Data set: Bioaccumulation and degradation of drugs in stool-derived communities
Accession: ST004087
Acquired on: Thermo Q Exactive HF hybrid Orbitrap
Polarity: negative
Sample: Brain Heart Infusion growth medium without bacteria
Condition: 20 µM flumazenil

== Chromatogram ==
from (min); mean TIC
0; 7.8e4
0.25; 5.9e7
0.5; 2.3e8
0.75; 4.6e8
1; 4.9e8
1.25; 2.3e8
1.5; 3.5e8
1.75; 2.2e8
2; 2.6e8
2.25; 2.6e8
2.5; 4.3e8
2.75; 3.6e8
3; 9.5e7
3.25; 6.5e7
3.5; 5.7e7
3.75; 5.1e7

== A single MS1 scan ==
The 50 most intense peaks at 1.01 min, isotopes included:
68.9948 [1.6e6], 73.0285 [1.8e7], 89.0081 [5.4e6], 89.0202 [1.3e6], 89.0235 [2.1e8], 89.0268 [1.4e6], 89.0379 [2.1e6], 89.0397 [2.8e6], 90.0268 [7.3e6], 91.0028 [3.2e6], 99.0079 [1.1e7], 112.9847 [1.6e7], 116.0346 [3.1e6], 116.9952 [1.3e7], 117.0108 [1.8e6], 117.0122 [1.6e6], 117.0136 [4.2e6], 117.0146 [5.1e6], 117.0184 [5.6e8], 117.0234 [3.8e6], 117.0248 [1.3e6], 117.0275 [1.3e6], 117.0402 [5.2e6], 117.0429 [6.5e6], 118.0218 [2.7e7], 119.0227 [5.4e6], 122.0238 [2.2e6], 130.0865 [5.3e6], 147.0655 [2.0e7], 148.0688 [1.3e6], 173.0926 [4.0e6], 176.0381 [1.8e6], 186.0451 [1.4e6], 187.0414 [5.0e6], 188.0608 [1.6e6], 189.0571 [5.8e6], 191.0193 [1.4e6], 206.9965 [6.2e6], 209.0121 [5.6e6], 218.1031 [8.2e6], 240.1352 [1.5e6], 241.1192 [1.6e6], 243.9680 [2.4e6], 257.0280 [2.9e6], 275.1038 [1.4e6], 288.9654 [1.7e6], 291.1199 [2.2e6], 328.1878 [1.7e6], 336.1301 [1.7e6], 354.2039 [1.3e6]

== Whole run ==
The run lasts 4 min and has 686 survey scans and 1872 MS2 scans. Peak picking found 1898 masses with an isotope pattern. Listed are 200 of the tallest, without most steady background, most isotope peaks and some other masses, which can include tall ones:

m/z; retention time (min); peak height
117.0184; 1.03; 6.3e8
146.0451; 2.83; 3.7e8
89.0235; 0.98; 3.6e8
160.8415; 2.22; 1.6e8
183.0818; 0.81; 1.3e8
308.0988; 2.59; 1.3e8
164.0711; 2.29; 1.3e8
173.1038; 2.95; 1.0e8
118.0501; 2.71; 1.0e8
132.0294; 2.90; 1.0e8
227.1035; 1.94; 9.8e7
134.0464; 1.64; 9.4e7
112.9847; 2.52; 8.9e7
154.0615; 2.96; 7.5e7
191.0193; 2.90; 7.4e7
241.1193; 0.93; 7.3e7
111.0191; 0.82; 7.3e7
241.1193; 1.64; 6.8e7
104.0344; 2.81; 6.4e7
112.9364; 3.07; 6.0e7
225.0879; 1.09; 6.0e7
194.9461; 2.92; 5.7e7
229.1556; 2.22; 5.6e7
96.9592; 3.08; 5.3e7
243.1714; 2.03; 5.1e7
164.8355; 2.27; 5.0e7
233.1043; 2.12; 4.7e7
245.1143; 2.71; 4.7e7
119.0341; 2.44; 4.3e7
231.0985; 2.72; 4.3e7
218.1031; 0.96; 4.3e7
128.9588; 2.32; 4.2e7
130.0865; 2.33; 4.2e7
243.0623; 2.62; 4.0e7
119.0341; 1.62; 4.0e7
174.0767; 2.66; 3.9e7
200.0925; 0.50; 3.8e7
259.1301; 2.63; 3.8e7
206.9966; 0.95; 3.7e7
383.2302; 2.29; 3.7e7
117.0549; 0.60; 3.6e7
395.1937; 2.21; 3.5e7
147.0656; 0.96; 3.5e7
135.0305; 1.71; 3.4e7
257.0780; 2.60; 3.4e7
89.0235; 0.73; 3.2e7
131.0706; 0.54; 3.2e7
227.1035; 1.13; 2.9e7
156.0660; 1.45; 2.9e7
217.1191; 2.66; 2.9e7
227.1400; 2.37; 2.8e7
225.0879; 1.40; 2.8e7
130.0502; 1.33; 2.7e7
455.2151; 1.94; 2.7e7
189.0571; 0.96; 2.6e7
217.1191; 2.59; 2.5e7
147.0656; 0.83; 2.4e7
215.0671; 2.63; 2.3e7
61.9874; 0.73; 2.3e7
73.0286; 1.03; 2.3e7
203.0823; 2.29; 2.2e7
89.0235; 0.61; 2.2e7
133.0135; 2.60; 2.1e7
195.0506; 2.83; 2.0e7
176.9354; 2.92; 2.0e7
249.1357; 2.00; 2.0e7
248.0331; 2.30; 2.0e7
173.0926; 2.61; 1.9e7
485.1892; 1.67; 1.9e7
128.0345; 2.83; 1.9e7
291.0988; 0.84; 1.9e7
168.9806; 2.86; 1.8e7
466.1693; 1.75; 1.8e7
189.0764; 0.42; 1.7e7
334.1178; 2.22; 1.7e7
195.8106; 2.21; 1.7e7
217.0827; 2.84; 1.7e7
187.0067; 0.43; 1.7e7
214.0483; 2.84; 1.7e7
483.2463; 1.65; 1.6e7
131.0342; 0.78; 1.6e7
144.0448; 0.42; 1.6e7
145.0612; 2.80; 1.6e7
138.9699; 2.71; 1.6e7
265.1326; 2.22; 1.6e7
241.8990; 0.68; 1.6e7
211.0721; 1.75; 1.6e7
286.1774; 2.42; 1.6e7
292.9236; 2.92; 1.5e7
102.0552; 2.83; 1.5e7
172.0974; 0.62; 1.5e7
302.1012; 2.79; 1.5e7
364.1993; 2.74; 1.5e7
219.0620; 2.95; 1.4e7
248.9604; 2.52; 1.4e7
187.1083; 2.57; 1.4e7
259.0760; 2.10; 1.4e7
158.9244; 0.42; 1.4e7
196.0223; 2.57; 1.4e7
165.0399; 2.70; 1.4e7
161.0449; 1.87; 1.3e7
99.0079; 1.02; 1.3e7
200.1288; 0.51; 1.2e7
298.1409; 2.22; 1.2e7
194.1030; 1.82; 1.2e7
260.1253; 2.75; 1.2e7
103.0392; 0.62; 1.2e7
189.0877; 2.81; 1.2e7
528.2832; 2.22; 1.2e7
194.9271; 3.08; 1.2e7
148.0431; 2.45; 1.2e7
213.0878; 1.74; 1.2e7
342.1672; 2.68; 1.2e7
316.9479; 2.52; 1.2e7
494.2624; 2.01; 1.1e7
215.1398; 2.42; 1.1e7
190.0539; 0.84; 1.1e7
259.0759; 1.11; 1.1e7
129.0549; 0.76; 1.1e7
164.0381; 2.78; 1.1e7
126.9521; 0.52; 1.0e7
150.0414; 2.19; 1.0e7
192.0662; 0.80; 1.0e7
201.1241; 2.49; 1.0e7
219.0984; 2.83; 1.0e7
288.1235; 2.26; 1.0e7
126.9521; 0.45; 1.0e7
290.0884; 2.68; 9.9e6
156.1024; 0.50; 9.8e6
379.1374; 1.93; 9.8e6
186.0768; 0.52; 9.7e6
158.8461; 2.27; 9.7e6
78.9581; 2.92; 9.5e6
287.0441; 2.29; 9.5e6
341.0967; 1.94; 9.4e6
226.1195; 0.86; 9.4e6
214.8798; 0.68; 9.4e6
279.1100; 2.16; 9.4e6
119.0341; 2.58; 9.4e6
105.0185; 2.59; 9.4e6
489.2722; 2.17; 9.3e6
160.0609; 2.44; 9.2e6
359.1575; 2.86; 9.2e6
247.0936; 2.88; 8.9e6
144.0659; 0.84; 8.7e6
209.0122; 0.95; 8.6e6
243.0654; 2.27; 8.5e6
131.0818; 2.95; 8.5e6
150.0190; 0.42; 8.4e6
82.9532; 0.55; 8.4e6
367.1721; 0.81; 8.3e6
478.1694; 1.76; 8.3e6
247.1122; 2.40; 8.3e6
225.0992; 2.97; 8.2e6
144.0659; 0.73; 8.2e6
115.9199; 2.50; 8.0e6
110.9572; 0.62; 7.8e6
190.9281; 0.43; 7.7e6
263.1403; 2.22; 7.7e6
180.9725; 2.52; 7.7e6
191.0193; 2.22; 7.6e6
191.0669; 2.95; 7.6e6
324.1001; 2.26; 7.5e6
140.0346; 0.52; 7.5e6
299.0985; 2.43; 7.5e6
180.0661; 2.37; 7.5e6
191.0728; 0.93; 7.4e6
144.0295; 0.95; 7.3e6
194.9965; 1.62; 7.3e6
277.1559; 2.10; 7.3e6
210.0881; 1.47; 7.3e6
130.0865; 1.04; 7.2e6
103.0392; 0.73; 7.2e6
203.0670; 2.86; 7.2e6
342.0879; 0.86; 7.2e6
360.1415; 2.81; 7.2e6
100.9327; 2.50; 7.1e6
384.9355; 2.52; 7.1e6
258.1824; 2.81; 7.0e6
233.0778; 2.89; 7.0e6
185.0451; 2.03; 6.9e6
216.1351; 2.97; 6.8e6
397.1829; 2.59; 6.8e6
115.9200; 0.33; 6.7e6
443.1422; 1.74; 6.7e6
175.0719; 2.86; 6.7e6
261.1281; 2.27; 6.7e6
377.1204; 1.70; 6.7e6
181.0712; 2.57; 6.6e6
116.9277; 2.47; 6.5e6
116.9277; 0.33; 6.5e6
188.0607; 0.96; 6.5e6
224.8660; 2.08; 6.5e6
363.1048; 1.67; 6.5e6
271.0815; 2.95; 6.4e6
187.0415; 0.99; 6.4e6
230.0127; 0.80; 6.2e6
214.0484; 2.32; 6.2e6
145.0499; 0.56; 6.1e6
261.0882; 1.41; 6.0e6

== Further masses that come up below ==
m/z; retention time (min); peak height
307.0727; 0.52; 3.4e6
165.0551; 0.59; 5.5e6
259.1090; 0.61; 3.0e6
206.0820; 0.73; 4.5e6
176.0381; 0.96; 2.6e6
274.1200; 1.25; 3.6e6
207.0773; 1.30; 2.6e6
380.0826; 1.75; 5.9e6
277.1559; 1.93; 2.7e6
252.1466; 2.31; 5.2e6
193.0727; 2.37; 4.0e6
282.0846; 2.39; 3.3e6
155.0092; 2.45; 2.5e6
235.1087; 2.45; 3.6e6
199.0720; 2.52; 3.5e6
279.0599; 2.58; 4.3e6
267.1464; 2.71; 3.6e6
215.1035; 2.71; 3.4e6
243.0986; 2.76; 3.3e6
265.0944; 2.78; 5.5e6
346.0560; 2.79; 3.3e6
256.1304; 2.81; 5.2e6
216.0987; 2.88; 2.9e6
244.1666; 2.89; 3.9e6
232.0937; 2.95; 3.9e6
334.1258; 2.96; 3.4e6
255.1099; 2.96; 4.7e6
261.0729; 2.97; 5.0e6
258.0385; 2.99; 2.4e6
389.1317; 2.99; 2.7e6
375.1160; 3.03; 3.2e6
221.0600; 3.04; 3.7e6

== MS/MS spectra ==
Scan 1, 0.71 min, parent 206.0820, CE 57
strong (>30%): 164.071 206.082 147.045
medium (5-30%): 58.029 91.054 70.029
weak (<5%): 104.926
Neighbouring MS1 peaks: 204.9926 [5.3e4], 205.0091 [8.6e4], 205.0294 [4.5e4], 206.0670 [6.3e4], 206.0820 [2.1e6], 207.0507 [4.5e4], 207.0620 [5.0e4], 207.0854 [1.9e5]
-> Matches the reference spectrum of N-acetylphenylalanine. Formula C11H13NO3, ion [M-H]-, structure CC(=O)NC(Cc1ccccc1)C(=O)O.
Fragment ions:
58.029 = C2H4NO-
70.029 = C3H4NO-
91.054 = C7H7- from *Cc1ccccc1
147.045 = C9H7O2- from *C(Cc1ccccc1)C(=O)O
164.071 = C9H10NO2- (loss of C2H2O)
206.082 = C11H12NO3- (precursor)

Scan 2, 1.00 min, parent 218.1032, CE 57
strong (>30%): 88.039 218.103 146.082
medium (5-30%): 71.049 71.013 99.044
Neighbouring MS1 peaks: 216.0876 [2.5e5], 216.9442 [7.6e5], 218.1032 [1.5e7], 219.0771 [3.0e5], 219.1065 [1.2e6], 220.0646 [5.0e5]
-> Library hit: pantothenic acid; C9H17NO5; [M-H]-; CC(C)(CO)C(O)C(=O)NCCC(=O)O.
Fragment ions:
71.013 = C3H3O2-
71.049 = C4H7O- from *C(C)(C)CO
88.039 = C3H6NO2-
99.044 = C5H7O2-
146.082 = C6H12NO3- from *NC(=O)C(O)C(C)(C)CO
218.103 = C9H16NO5- (precursor)

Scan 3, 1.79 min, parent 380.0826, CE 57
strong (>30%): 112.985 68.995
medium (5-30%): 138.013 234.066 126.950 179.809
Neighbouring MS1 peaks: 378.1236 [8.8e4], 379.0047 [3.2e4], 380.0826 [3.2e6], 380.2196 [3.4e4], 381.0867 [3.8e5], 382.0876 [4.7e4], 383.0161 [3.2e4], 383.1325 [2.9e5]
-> Likely Adenosine, Nc1ncnc2c1ncn2C1OC(CO)C(O)C1O (C10H13N5O4, [M+CF3COO]-). Another ion of the same compound would help confirm this.
Fragment ions:
68.995 = CF3-
112.985 = C2F3O2-

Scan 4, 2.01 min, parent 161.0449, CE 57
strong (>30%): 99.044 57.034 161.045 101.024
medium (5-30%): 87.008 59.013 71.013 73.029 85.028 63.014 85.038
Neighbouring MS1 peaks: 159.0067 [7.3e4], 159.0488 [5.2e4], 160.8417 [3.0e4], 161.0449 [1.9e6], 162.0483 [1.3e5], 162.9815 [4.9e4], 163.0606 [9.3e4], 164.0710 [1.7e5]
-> [M-H]-, C6H10O5, CC(O)(CC(=O)O)CC(=O)O, Meglutol [level 2].
Fragment ions:
57.034 = C3H5O-
59.013 = C2H3O2- acetate or sugar cross-ring ion
73.029 = C3H5O2- (loss of C3H4O3)
99.044 = C5H7O2- (loss of CH2O3)
101.024 = C4H5O3- from *C(C)(O)CC(=O)O
161.045 = C6H9O5- (precursor)

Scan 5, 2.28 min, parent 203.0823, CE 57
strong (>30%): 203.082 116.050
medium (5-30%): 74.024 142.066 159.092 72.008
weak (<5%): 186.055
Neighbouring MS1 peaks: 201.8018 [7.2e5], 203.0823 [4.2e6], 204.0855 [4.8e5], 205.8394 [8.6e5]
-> Putatively Tryptophan (C11H12N2O2, [M-H]-): NC(Cc1c[nH]c2ccccc12)C(=O)O.
Fragment ions:
72.008 = C2H2NO2-
74.024 = C2H4NO2- glycinate
116.050 = C8H6N- from *c1c[nH]c2ccccc12
142.066 = C10H8N- (loss of CH3NO2)
159.092 = C10H11N2- (loss of CO2)
186.055 = C11H8NO2- (loss of NH3)
203.082 = C11H11N2O2- (precursor)

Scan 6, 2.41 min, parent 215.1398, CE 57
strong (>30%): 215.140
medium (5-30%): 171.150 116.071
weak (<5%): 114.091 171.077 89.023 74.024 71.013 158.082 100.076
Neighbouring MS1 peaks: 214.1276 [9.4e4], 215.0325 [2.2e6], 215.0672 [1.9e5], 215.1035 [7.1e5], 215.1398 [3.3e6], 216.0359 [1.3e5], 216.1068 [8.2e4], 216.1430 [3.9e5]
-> [M-H]- of C10H20N2O3; a weak lead is Valylvaline, CC(C)C(N)C(=O)NC(C(=O)O)C(C)C or something close to it. Class: Carboxylic acids and derivatives. The spectrum may be mixed.
Fragment ions:
71.013 = C3H3O2-
74.024 = C2H4NO2-
89.023 = C3H5O3-
100.076 = C5H10NO-
114.091 = C6H12NO-
116.071 = C5H10NO2- (loss of C5H9NO)
158.082 = C7H12NO3- (loss of C3H7N)
171.077 = C7H11N2O3- (loss of C3H8)
171.150 = C9H19N2O- (loss of CO2)
215.140 = C10H19N2O3- (precursor)

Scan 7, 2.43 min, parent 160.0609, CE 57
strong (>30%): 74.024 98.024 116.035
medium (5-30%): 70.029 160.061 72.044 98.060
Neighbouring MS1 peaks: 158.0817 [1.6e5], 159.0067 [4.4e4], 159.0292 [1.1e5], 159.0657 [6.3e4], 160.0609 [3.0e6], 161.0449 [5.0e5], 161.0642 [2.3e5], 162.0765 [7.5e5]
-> [M-H]- of C6H11NO4; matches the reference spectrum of CC(=O)NC(C(=O)O)C(C)O.
Fragment ions:
70.029 = C3H4NO- (loss of C3H6O3)
72.044 = C3H6NO- (loss of C3H4O3)
74.024 = C2H4NO2- glycinate
98.024 = C4H4NO2- (loss of C2H6O2)
116.035 = C4H6NO3- (loss of C2H4O)
160.061 = C6H10NO4- (precursor)

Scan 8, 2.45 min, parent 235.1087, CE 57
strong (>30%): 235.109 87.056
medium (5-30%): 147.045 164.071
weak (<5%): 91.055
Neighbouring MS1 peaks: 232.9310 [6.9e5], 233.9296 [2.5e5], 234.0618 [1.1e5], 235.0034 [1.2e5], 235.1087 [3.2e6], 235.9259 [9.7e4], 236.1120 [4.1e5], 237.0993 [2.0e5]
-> Level 2: Ala-phe | C12H16N2O3 | [M-H]- | c1cccc(CC(NC(=O)C(C)N)C(=O)O)c1.
Fragment ions:
87.056 = C3H7N2O-
91.055 = C7H7- from *Cc1ccccc1
147.045 = C9H7O2- from *C(Cc1ccccc1)C(=O)O
164.071 = C9H10NO2- from *NC(Cc1ccccc1)C(=O)O
235.109 = C12H15N2O3- (precursor)

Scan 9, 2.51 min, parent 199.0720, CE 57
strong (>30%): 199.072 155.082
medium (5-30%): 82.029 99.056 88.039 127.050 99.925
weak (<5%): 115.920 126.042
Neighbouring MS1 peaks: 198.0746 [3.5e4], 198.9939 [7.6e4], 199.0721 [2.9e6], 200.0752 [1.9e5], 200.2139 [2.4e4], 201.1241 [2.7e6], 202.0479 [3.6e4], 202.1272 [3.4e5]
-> [M-H]- of C8H12N2O4; probably 2-[[(2S)-5-oxopyrrolidine-2-carbonyl]amino]propanoic acid, CC(NC(=O)C1CCC(=O)N1)C(=O)O or a near isomer.
Fragment ions:
82.029 = C4H4NO-
88.039 = C3H6NO2-
99.056 = C4H7N2O-
127.050 = C5H7N2O2- (loss of C3H4O2)
155.082 = C7H11N2O2- (loss of CO2)
199.072 = C8H11N2O4- (precursor)

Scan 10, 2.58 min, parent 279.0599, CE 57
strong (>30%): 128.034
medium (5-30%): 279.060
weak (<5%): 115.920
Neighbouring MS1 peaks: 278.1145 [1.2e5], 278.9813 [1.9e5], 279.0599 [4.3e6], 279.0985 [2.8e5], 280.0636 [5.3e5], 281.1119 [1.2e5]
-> [M+Na-2H]- of C10H14N2O6; a weak lead is PyroGlu-Glu, O=C(O)CCC(NC(=O)C1CCC(=O)N1)C(=O)O or something close to it. Another ion of the same compound would help confirm this.
Fragment ions:
128.034 = C5H6NO3-
279.060 = C10H12N2NaO6- (precursor)

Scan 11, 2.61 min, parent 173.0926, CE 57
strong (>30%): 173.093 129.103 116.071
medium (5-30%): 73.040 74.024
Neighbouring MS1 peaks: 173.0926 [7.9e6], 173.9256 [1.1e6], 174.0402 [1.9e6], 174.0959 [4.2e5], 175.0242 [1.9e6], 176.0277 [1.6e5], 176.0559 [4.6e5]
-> C7H14N2O3, seen as [M-H]-. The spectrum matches Gly-Val, CC(C)C(N=C(O)CN)C(=O)O (MSI level 2).
Fragment ions:
73.040 = C2H5N2O-
116.071 = C5H10NO2- (loss of C2H3NO)
129.103 = C6H13N2O- (loss of CO2)
173.093 = C7H13N2O3- (precursor)

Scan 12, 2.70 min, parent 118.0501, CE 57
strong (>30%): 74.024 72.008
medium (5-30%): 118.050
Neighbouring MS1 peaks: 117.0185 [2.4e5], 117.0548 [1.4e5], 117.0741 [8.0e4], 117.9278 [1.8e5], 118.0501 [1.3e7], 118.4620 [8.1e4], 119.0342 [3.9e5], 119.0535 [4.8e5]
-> threonine, CC(O)C(N)C(=O)O; C4H9NO3, [M-H]-. No standard was run.
Possible structures for C4H9NO3 [M-H]- (probability):
threonine, CC(O)C(N)C(=O)O (93%)
not listed (7%)
Fragment ions:
72.008 = C2H2NO2- (loss of C2H6O)
74.024 = C2H4NO2- glycinate
118.050 = C4H8NO3- (precursor)

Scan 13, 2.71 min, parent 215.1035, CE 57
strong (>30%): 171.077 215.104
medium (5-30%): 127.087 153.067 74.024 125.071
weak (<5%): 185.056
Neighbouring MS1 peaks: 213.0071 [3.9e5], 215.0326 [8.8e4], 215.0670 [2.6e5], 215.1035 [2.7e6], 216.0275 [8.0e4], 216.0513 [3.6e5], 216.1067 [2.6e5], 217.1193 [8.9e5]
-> [M-H]- of C9H16N2O4; probably prolylthreonine, CC(O)C(NC(=O)C1CCCN1)C(=O)O or a near isomer.
Fragment ions:
74.024 = C2H4NO2-
125.071 = C6H9N2O- (loss of C3H6O3)
127.087 = C6H11N2O- (loss of C3H4O3)
153.067 = C7H9N2O2- (loss of C2H6O2)
171.077 = C7H11N2O3- (loss of C2H4O)
185.056 = C7H9N2O4- (loss of C2H6)
215.104 = C9H15N2O4- (precursor)

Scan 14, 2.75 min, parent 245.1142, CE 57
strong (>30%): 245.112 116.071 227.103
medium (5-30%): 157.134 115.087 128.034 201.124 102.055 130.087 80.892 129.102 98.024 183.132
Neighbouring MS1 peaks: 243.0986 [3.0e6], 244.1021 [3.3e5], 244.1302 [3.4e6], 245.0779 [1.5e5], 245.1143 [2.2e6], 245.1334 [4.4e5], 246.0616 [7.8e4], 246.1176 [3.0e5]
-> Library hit: Val-Glu; C10H18N2O5; [M-H]-; CC(C)C(N)C(=O)NC(CCC(=O)O)C(=O)O.
Fragment ions:
102.055 = C4H8NO2-
115.087 = C5H11N2O- from *NC(=O)C(N)C(C)C
116.071 = C5H10NO2-
128.034 = C5H6NO3-
157.134 = C8H17N2O- (loss of C2O4)
201.124 = C9H17N2O3- (loss of CO2)
227.103 = C10H15N2O4- (loss of H2O)
245.112 = C10H17N2O5- (precursor)

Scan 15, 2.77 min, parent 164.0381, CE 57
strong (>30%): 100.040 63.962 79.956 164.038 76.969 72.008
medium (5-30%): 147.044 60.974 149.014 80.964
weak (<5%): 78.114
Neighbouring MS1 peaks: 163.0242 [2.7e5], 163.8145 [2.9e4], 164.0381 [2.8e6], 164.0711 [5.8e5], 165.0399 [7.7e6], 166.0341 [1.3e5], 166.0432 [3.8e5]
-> Neutral formula C5H11NO3S ([M-H]-); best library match Methionine sulfoxide, SMILES CS(=O)CCC(N)C(=O)O.
Fragment ions:
60.974 = CHOS-
72.008 = C2H2NO2- (loss of C3H8OS)
76.969 = CHO2S- (loss of C4H9NO)
80.964 = HO3S- (loss of C5H9N)
100.040 = C4H6NO2- from *CCC(N)C(=O)O
164.038 = C5H10NO3S- (precursor)

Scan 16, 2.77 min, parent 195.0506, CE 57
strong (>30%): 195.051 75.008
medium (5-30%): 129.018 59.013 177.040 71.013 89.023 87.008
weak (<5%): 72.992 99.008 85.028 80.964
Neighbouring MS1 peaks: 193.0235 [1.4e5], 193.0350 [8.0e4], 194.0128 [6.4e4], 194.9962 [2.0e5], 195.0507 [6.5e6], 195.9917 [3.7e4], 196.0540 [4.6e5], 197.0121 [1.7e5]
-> [M-H]- of C6H12O7. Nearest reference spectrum Gluconic acid, O=C(O)C(O)C(O)C(O)C(O)CO; the fit is partial, so an isomer is as likely.
Fragment ions:
59.013 = C2H3O2-
71.013 = C3H3O2-
72.992 = C2HO3-
75.008 = C2H3O3-
85.028 = C4H5O2-
87.008 = C3H3O3-
89.023 = C3H5O3-
99.008 = C4H3O3-
129.018 = C5H5O4-
177.040 = C6H9O6- (loss of H2O)
195.051 = C6H11O7- (precursor)

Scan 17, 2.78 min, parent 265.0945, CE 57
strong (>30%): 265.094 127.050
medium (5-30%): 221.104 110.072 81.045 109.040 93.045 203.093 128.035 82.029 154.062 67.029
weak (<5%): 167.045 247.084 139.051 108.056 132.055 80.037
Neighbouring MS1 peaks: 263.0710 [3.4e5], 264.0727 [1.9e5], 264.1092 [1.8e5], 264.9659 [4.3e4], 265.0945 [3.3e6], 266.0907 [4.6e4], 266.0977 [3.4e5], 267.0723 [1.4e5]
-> [M-H]- of C11H14N4O4; probably O=C1CCC(C(=O)NC(Cc2cnc[nH]2)C(=O)O)N1 or a near isomer.
Fragment ions:
67.029 = C3H3N2-
81.045 = C4H5N2-
82.029 = C4H4NO-
93.045 = C5H5N2-
108.056 = C5H6N3-
109.040 = C5H5N2O-
110.072 = C5H8N3-
127.050 = C5H7N2O2-
128.035 = C5H6NO3-
132.055 = C7H6N3-
139.051 = C6H7N2O2-
154.062 = C6H8N3O2-
167.045 = C7H7N2O3- (loss of C4H6N2O)
203.093 = C10H11N4O- (loss of CH2O3)
221.104 = C10H13N4O2- (loss of CO2)
247.084 = C11H11N4O3- (loss of H2O)
265.094 = C11H13N4O4- (precursor)

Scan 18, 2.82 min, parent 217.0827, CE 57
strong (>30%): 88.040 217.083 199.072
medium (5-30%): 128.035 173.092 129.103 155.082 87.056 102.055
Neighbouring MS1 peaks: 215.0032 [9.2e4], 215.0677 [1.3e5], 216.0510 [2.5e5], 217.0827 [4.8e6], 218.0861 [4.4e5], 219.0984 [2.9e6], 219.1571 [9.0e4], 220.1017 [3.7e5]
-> [M-H]- of C8H14N2O5; probably Alanine glutamate, CC(N)C(=O)NC(CCC(=O)O)C(=O)O or a near isomer.
Fragment ions:
87.056 = C3H7N2O-
88.040 = C3H6NO2-
102.055 = C4H8NO2-
128.035 = C5H6NO3- (loss of C3H7NO2)
129.103 = C6H13N2O- (loss of C2O4)
155.082 = C7H11N2O2- (loss of CH2O3)
173.092 = C7H13N2O3- (loss of CO2)
199.072 = C8H11N2O4- (loss of H2O)
217.083 = C8H13N2O5- (precursor)

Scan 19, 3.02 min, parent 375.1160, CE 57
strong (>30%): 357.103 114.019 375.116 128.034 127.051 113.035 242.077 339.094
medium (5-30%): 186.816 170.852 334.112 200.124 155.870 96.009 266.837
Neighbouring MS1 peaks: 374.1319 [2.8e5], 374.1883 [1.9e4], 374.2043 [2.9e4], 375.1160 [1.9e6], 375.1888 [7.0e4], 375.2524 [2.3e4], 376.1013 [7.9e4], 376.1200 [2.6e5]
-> [M-H]- of C13H20N4O9; probably Asp-Glu-Asn, NC(=O)CC(NC(=O)C(CCC(=O)O)NC(=O)C(N)CC(=O)O)C(=O)O or a near isomer.
Fragment ions:
96.009 = C4H2NO2-
113.035 = C4H5N2O2-
114.019 = C4H4NO3-
127.051 = C5H7N2O2-
128.034 = C5H6NO3-
242.077 = C9H12N3O5-
339.094 = C13H15N4O7- (loss of 2 H2O)
357.103 = C13H17N4O8- (loss of H2O)
375.116 = C13H19N4O9- (precursor)

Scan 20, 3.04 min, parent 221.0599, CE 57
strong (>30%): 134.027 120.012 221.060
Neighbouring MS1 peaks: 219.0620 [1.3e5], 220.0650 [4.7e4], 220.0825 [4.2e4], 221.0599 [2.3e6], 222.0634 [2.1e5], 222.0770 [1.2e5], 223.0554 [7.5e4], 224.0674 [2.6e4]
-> [M-H]- of C7H14N2O4S; probably Cystathionine, NC(CCSCC(N)C(=O)O)C(=O)O or a near isomer.
Possible structures for C7H14N2O4S [M-H]- (probability):
Cystathionine, NC(CCSCC(N)C(=O)O)C(=O)O (48%)
CC(SCC(N)C(=O)O)C(N)C(=O)O (5%)
not listed (47%)
Fragment ions:
120.012 = C3H6NO2S-
134.027 = C4H8NO2S- (loss of C3H5NO2)
221.060 = C7H13N2O4S- (precursor)

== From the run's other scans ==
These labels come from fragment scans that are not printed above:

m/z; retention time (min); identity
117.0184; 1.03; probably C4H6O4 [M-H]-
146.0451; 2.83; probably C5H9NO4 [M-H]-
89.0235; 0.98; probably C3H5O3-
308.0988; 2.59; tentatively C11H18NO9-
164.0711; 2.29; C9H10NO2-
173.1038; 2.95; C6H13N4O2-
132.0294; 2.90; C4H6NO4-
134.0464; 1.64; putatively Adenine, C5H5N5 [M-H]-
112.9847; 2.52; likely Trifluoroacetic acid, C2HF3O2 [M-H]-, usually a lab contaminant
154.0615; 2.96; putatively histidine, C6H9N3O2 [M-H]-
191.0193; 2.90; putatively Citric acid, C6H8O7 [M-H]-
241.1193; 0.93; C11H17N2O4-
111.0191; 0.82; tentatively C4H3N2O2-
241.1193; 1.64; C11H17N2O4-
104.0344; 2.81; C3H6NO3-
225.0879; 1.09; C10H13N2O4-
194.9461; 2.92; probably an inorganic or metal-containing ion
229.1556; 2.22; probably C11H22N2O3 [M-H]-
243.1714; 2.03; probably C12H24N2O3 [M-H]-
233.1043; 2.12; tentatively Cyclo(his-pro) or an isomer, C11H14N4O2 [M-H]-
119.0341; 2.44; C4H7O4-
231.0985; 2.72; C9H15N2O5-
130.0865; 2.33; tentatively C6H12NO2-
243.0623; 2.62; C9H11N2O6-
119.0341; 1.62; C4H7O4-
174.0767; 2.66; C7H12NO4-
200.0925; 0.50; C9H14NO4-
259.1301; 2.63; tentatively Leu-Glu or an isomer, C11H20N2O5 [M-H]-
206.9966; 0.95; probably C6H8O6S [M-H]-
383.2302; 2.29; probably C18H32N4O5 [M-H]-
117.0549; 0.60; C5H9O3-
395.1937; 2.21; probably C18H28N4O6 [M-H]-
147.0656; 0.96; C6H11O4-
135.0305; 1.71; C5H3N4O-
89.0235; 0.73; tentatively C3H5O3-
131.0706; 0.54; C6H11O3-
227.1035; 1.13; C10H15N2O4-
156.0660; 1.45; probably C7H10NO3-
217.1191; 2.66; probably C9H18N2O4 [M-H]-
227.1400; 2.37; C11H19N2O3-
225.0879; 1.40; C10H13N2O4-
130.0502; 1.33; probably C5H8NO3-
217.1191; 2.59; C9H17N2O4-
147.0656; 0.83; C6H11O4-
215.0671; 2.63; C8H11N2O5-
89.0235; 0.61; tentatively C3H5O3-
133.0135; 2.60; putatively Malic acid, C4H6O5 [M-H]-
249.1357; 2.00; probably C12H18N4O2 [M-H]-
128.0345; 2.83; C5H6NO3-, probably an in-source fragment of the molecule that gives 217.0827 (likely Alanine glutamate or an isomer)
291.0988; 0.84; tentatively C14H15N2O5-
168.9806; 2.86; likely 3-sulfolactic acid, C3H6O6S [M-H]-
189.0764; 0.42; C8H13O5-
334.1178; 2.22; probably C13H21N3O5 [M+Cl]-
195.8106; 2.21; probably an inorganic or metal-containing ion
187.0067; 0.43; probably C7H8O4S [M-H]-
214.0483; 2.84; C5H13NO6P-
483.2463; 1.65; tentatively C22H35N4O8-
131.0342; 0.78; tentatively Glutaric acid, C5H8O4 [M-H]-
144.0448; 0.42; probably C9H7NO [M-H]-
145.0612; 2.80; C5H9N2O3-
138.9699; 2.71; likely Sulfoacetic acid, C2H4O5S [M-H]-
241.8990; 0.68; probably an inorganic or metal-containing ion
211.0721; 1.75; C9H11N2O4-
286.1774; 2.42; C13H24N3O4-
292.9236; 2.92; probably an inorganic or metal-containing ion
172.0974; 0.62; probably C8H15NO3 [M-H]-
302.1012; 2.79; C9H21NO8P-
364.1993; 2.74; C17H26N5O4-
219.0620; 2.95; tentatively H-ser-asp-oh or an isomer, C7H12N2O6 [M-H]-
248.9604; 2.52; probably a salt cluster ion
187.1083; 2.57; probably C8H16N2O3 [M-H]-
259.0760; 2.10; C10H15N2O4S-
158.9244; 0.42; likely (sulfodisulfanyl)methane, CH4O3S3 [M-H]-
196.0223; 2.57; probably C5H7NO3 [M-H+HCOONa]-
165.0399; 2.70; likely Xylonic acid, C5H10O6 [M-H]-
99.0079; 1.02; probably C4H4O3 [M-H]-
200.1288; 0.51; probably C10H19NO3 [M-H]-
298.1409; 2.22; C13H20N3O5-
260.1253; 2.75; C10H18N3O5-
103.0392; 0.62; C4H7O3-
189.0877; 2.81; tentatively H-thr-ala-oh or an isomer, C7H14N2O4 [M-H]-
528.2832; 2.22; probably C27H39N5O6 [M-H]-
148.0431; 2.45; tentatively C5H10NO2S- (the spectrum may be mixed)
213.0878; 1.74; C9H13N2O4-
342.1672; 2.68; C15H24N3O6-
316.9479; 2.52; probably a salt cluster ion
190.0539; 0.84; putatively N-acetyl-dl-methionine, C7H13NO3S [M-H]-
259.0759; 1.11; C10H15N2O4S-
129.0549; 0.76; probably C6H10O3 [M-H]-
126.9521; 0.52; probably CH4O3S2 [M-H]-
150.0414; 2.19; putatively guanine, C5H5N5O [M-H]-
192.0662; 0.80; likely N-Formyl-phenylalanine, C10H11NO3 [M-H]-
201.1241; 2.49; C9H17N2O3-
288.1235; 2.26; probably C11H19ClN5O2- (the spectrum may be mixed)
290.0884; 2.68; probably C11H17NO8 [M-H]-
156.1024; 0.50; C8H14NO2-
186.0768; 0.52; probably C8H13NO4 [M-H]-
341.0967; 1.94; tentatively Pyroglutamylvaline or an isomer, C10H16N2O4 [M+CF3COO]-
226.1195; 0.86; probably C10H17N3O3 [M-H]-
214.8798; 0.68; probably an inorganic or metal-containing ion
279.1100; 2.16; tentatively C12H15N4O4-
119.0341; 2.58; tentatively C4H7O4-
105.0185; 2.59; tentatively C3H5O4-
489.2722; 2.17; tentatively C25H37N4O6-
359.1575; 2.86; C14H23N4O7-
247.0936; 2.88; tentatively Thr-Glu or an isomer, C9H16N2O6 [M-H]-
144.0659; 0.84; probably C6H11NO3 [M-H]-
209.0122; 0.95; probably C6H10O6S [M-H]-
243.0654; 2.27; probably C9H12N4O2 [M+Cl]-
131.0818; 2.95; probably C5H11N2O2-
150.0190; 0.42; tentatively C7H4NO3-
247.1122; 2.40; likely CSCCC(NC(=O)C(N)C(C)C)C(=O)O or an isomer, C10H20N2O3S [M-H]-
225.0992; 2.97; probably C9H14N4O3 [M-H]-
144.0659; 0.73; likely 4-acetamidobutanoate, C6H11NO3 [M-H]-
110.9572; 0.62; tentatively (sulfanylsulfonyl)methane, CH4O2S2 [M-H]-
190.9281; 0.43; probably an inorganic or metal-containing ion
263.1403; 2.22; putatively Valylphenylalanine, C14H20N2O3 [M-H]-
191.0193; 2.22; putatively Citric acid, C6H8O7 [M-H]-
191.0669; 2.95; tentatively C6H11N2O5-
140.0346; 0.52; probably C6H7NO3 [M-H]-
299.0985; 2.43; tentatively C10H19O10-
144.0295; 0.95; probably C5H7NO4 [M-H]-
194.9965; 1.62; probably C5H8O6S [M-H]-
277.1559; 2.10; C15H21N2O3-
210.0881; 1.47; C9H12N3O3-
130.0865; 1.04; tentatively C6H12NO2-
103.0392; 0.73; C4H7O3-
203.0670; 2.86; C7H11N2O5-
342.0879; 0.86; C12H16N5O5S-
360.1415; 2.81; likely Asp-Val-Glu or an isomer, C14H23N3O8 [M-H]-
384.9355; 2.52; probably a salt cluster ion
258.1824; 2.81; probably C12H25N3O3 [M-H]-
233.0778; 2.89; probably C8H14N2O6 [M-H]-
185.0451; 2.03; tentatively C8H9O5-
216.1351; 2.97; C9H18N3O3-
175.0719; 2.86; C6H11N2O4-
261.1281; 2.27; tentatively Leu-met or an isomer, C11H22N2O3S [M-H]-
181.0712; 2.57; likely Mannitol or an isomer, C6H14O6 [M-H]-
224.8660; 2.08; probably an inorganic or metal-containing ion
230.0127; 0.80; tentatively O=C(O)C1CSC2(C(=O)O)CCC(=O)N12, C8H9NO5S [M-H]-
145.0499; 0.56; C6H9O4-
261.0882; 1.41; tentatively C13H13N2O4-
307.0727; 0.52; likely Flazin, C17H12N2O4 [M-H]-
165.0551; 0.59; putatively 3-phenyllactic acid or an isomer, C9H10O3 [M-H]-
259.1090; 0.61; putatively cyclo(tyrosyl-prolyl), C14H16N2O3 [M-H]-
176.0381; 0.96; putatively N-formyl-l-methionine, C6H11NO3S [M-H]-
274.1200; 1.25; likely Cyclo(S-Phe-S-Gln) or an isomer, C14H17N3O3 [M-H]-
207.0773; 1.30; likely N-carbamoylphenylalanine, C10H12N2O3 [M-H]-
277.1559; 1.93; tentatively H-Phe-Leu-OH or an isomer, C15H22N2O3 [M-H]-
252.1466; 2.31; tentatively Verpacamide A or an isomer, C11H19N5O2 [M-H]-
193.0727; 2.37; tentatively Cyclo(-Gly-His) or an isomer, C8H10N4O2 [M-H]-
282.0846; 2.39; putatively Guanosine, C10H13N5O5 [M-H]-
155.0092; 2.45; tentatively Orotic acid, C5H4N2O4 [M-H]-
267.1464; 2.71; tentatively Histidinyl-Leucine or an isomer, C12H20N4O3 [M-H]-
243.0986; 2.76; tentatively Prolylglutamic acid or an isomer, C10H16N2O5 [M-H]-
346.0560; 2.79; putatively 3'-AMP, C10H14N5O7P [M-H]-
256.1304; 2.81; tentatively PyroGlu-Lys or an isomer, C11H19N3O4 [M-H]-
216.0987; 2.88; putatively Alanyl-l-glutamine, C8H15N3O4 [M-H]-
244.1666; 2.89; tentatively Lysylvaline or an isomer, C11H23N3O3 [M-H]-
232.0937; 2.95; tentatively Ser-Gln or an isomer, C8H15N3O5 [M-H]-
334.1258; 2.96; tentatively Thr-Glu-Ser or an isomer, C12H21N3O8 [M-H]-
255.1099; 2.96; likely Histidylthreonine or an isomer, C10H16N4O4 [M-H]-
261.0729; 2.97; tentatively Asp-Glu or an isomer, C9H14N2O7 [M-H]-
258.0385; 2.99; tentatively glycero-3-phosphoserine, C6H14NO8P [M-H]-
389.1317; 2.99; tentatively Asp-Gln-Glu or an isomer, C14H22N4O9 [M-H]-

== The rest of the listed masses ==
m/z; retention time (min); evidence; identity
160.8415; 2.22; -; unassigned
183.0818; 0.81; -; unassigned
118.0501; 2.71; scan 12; threonine, C4H9NO3 [M-H]-
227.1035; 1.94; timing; probably [M-H]- of the molecule that gives 341.0967 (tentatively Pyroglutamylvaline or an isomer)
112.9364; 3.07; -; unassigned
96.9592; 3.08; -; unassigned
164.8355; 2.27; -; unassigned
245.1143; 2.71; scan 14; putatively Val-Glu, C10H18N2O5 [M-H]-
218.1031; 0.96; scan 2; putatively pantothenic acid, C9H17NO5 [M-H]-
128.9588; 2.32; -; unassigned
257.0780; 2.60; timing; probably [M-H]- of the molecule that gives 279.0599 (tentatively PyroGlu-Glu or an isomer)
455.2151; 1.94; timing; probably [2M-H]- of the molecule that gives 341.0967 (tentatively Pyroglutamylvaline or an isomer)
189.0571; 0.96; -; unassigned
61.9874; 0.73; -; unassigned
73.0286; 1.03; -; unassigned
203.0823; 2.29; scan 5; putatively Tryptophan, C11H12N2O2 [M-H]-
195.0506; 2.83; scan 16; tentatively Gluconic acid or an isomer, C6H12O7 [M-H]-
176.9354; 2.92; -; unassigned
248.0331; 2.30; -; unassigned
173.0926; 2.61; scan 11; putatively Gly-Val, C7H14N2O3 [M-H]-
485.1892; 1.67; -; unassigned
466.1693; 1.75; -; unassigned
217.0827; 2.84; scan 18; likely Alanine glutamate or an isomer, C8H14N2O5 [M-H]-
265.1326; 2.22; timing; probably [M+Cl]- of the molecule that gives 229.1556 (C11H22N2O3)
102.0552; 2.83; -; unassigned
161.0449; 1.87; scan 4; putatively Meglutol, C6H10O5 [M-H]-
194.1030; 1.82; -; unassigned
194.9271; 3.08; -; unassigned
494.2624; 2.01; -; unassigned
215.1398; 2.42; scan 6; tentatively Valylvaline or an isomer, C10H20N2O3 [M-H]- (the spectrum may be mixed)
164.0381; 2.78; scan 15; putatively Methionine sulfoxide, C5H11NO3S [M-H]-
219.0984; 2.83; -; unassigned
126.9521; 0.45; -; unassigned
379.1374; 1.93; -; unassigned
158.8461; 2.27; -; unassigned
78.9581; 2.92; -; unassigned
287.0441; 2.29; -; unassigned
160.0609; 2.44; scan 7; putatively CC(=O)NC(C(=O)O)C(C)O, C6H11NO4 [M-H]-
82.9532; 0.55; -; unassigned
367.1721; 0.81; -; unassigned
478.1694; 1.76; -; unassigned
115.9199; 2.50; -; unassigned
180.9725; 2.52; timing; probably [M-H+HCOONa]- of the molecule that gives 112.9847 (likely Trifluoroacetic acid), usually a lab contaminant
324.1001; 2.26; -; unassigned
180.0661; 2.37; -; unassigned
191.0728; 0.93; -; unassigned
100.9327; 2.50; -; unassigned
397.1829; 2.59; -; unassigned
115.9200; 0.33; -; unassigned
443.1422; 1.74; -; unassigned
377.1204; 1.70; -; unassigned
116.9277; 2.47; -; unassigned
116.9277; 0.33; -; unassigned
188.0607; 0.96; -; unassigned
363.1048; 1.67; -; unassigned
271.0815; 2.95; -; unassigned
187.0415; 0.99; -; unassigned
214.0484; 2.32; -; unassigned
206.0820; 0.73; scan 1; putatively N-acetylphenylalanine, C11H13NO3 [M-H]-
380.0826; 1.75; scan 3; likely Adenosine, C10H13N5O4 [M+CF3COO]-
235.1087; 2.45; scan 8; putatively Ala-phe, C12H16N2O3 [M-H]-
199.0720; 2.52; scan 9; likely 2-[[(2S)-5-oxopyrrolidine-2-carbonyl]amino]propanoic acid or an isomer, C8H12N2O4 [M-H]-
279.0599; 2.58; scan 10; tentatively PyroGlu-Glu or an isomer, C10H14N2O6 [M+Na-2H]-
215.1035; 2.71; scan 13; likely prolylthreonine or an isomer, C9H16N2O4 [M-H]-
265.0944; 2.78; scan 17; likely O=C1CCC(C(=O)NC(Cc2cnc[nH]2)C(=O)O)N1 or an isomer, C11H14N4O4 [M-H]-
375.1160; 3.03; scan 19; likely Asp-Glu-Asn or an isomer, C13H20N4O9 [M-H]-
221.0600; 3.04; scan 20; likely Cystathionine or an isomer, C7H14N2O4S [M-H]-

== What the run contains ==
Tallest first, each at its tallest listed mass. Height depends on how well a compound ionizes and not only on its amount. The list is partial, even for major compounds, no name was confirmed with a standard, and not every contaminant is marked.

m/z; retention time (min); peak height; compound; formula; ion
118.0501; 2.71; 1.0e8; threonine; C4H9NO3; [M-H]-
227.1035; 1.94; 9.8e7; tentatively Pyroglutamylvaline or an isomer; C10H16N2O4; probably [M-H]-
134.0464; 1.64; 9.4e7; putatively Adenine; C5H5N5; [M-H]-
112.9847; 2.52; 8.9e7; likely Trifluoroacetic acid, usually a lab contaminant; C2HF3O2; [M-H]-
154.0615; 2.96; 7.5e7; putatively histidine; C6H9N3O2; [M-H]-
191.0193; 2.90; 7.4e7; putatively Citric acid; C6H8O7; [M-H]-
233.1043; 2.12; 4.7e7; tentatively Cyclo(his-pro) or an isomer; C11H14N4O2; [M-H]-
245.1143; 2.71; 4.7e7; putatively Val-Glu; C10H18N2O5; [M-H]-
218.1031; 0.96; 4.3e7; putatively pantothenic acid; C9H17NO5; [M-H]-
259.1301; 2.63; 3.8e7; tentatively Leu-Glu or an isomer; C11H20N2O5; [M-H]-
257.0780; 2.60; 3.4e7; tentatively PyroGlu-Glu or an isomer; C10H14N2O6; probably [M-H]-
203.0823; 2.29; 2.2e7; putatively Tryptophan; C11H12N2O2; [M-H]-
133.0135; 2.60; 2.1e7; putatively Malic acid; C4H6O5; [M-H]-
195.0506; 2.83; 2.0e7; tentatively Gluconic acid or an isomer; C6H12O7; [M-H]-
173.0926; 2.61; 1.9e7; putatively Gly-Val; C7H14N2O3; [M-H]-
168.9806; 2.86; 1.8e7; likely 3-sulfolactic acid; C3H6O6S; [M-H]-
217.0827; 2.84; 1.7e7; likely Alanine glutamate or an isomer; C8H14N2O5; [M-H]-
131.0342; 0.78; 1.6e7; tentatively Glutaric acid; C5H8O4; [M-H]-
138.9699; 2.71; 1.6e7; likely Sulfoacetic acid; C2H4O5S; [M-H]-
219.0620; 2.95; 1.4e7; tentatively H-ser-asp-oh or an isomer; C7H12N2O6; [M-H]-
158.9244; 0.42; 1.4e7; likely (sulfodisulfanyl)methane; CH4O3S3; [M-H]-
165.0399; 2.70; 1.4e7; likely Xylonic acid; C5H10O6; [M-H]-
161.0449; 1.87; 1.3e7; putatively Meglutol; C6H10O5; [M-H]-
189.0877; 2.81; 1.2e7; tentatively H-thr-ala-oh or an isomer; C7H14N2O4; [M-H]-
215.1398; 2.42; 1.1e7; tentatively Valylvaline or an isomer (the spectrum may be mixed); C10H20N2O3; [M-H]-
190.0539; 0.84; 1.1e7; putatively N-acetyl-dl-methionine; C7H13NO3S; [M-H]-
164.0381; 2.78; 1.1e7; putatively Methionine sulfoxide; C5H11NO3S; [M-H]-
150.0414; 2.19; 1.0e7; putatively guanine; C5H5N5O; [M-H]-
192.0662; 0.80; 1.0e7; likely N-Formyl-phenylalanine; C10H11NO3; [M-H]-
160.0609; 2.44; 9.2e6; putatively CC(=O)NC(C(=O)O)C(C)O; C6H11NO4; [M-H]-
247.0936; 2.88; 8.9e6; tentatively Thr-Glu or an isomer; C9H16N2O6; [M-H]-
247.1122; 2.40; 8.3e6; likely CSCCC(NC(=O)C(N)C(C)C)C(=O)O or an isomer; C10H20N2O3S; [M-H]-
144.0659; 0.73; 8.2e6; likely 4-acetamidobutanoate; C6H11NO3; [M-H]-
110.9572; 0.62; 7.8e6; tentatively (sulfanylsulfonyl)methane; CH4O2S2; [M-H]-
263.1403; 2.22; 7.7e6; putatively Valylphenylalanine; C14H20N2O3; [M-H]-
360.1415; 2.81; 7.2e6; likely Asp-Val-Glu or an isomer; C14H23N3O8; [M-H]-
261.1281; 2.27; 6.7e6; tentatively Leu-met or an isomer; C11H22N2O3S; [M-H]-
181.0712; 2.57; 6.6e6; likely Mannitol or an isomer; C6H14O6; [M-H]-
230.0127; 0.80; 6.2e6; tentatively O=C(O)C1CSC2(C(=O)O)CCC(=O)N12; C8H9NO5S; [M-H]-
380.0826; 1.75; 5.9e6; likely Adenosine; C10H13N5O4; [M+CF3COO]-
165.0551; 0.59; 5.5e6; putatively 3-phenyllactic acid or an isomer; C9H10O3; [M-H]-
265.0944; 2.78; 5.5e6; likely O=C1CCC(C(=O)NC(Cc2cnc[nH]2)C(=O)O)N1 or an isomer; C11H14N4O4; [M-H]-
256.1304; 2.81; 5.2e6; tentatively PyroGlu-Lys or an isomer; C11H19N3O4; [M-H]-
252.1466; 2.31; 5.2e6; tentatively Verpacamide A or an isomer; C11H19N5O2; [M-H]-
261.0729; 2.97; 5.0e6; tentatively Asp-Glu or an isomer; C9H14N2O7; [M-H]-
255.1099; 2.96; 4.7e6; likely Histidylthreonine or an isomer; C10H16N4O4; [M-H]-
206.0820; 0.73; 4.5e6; putatively N-acetylphenylalanine; C11H13NO3; [M-H]-
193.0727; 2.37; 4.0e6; tentatively Cyclo(-Gly-His) or an isomer; C8H10N4O2; [M-H]-
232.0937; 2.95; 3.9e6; tentatively Ser-Gln or an isomer; C8H15N3O5; [M-H]-
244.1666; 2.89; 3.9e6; tentatively Lysylvaline or an isomer; C11H23N3O3; [M-H]-
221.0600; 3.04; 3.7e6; likely Cystathionine or an isomer; C7H14N2O4S; [M-H]-
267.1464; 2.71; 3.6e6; tentatively Histidinyl-Leucine or an isomer; C12H20N4O3; [M-H]-
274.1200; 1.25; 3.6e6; likely Cyclo(S-Phe-S-Gln) or an isomer; C14H17N3O3; [M-H]-
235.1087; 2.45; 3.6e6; putatively Ala-phe; C12H16N2O3; [M-H]-
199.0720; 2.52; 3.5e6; likely 2-[[(2S)-5-oxopyrrolidine-2-carbonyl]amino]propanoic acid or an isomer; C8H12N2O4; [M-H]-
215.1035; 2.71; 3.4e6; likely prolylthreonine or an isomer; C9H16N2O4; [M-H]-
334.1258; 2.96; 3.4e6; tentatively Thr-Glu-Ser or an isomer; C12H21N3O8; [M-H]-
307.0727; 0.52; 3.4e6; likely Flazin; C17H12N2O4; [M-H]-
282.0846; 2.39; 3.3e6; putatively Guanosine; C10H13N5O5; [M-H]-
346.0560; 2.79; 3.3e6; putatively 3'-AMP; C10H14N5O7P; [M-H]-
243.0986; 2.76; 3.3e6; tentatively Prolylglutamic acid or an isomer; C10H16N2O5; [M-H]-
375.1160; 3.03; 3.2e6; likely Asp-Glu-Asn or an isomer; C13H20N4O9; [M-H]-
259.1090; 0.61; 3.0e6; putatively cyclo(tyrosyl-prolyl); C14H16N2O3; [M-H]-
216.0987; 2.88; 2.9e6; putatively Alanyl-l-glutamine; C8H15N3O4; [M-H]-
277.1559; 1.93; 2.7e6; tentatively H-Phe-Leu-OH or an isomer; C15H22N2O3; [M-H]-
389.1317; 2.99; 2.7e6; tentatively Asp-Gln-Glu or an isomer; C14H22N4O9; [M-H]-
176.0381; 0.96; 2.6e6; putatively N-formyl-l-methionine; C6H11NO3S; [M-H]-
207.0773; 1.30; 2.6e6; likely N-carbamoylphenylalanine; C10H12N2O3; [M-H]-
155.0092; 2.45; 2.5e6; tentatively Orotic acid; C5H4N2O4; [M-H]-
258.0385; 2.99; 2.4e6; tentatively glycero-3-phosphoserine; C6H14NO8P; [M-H]-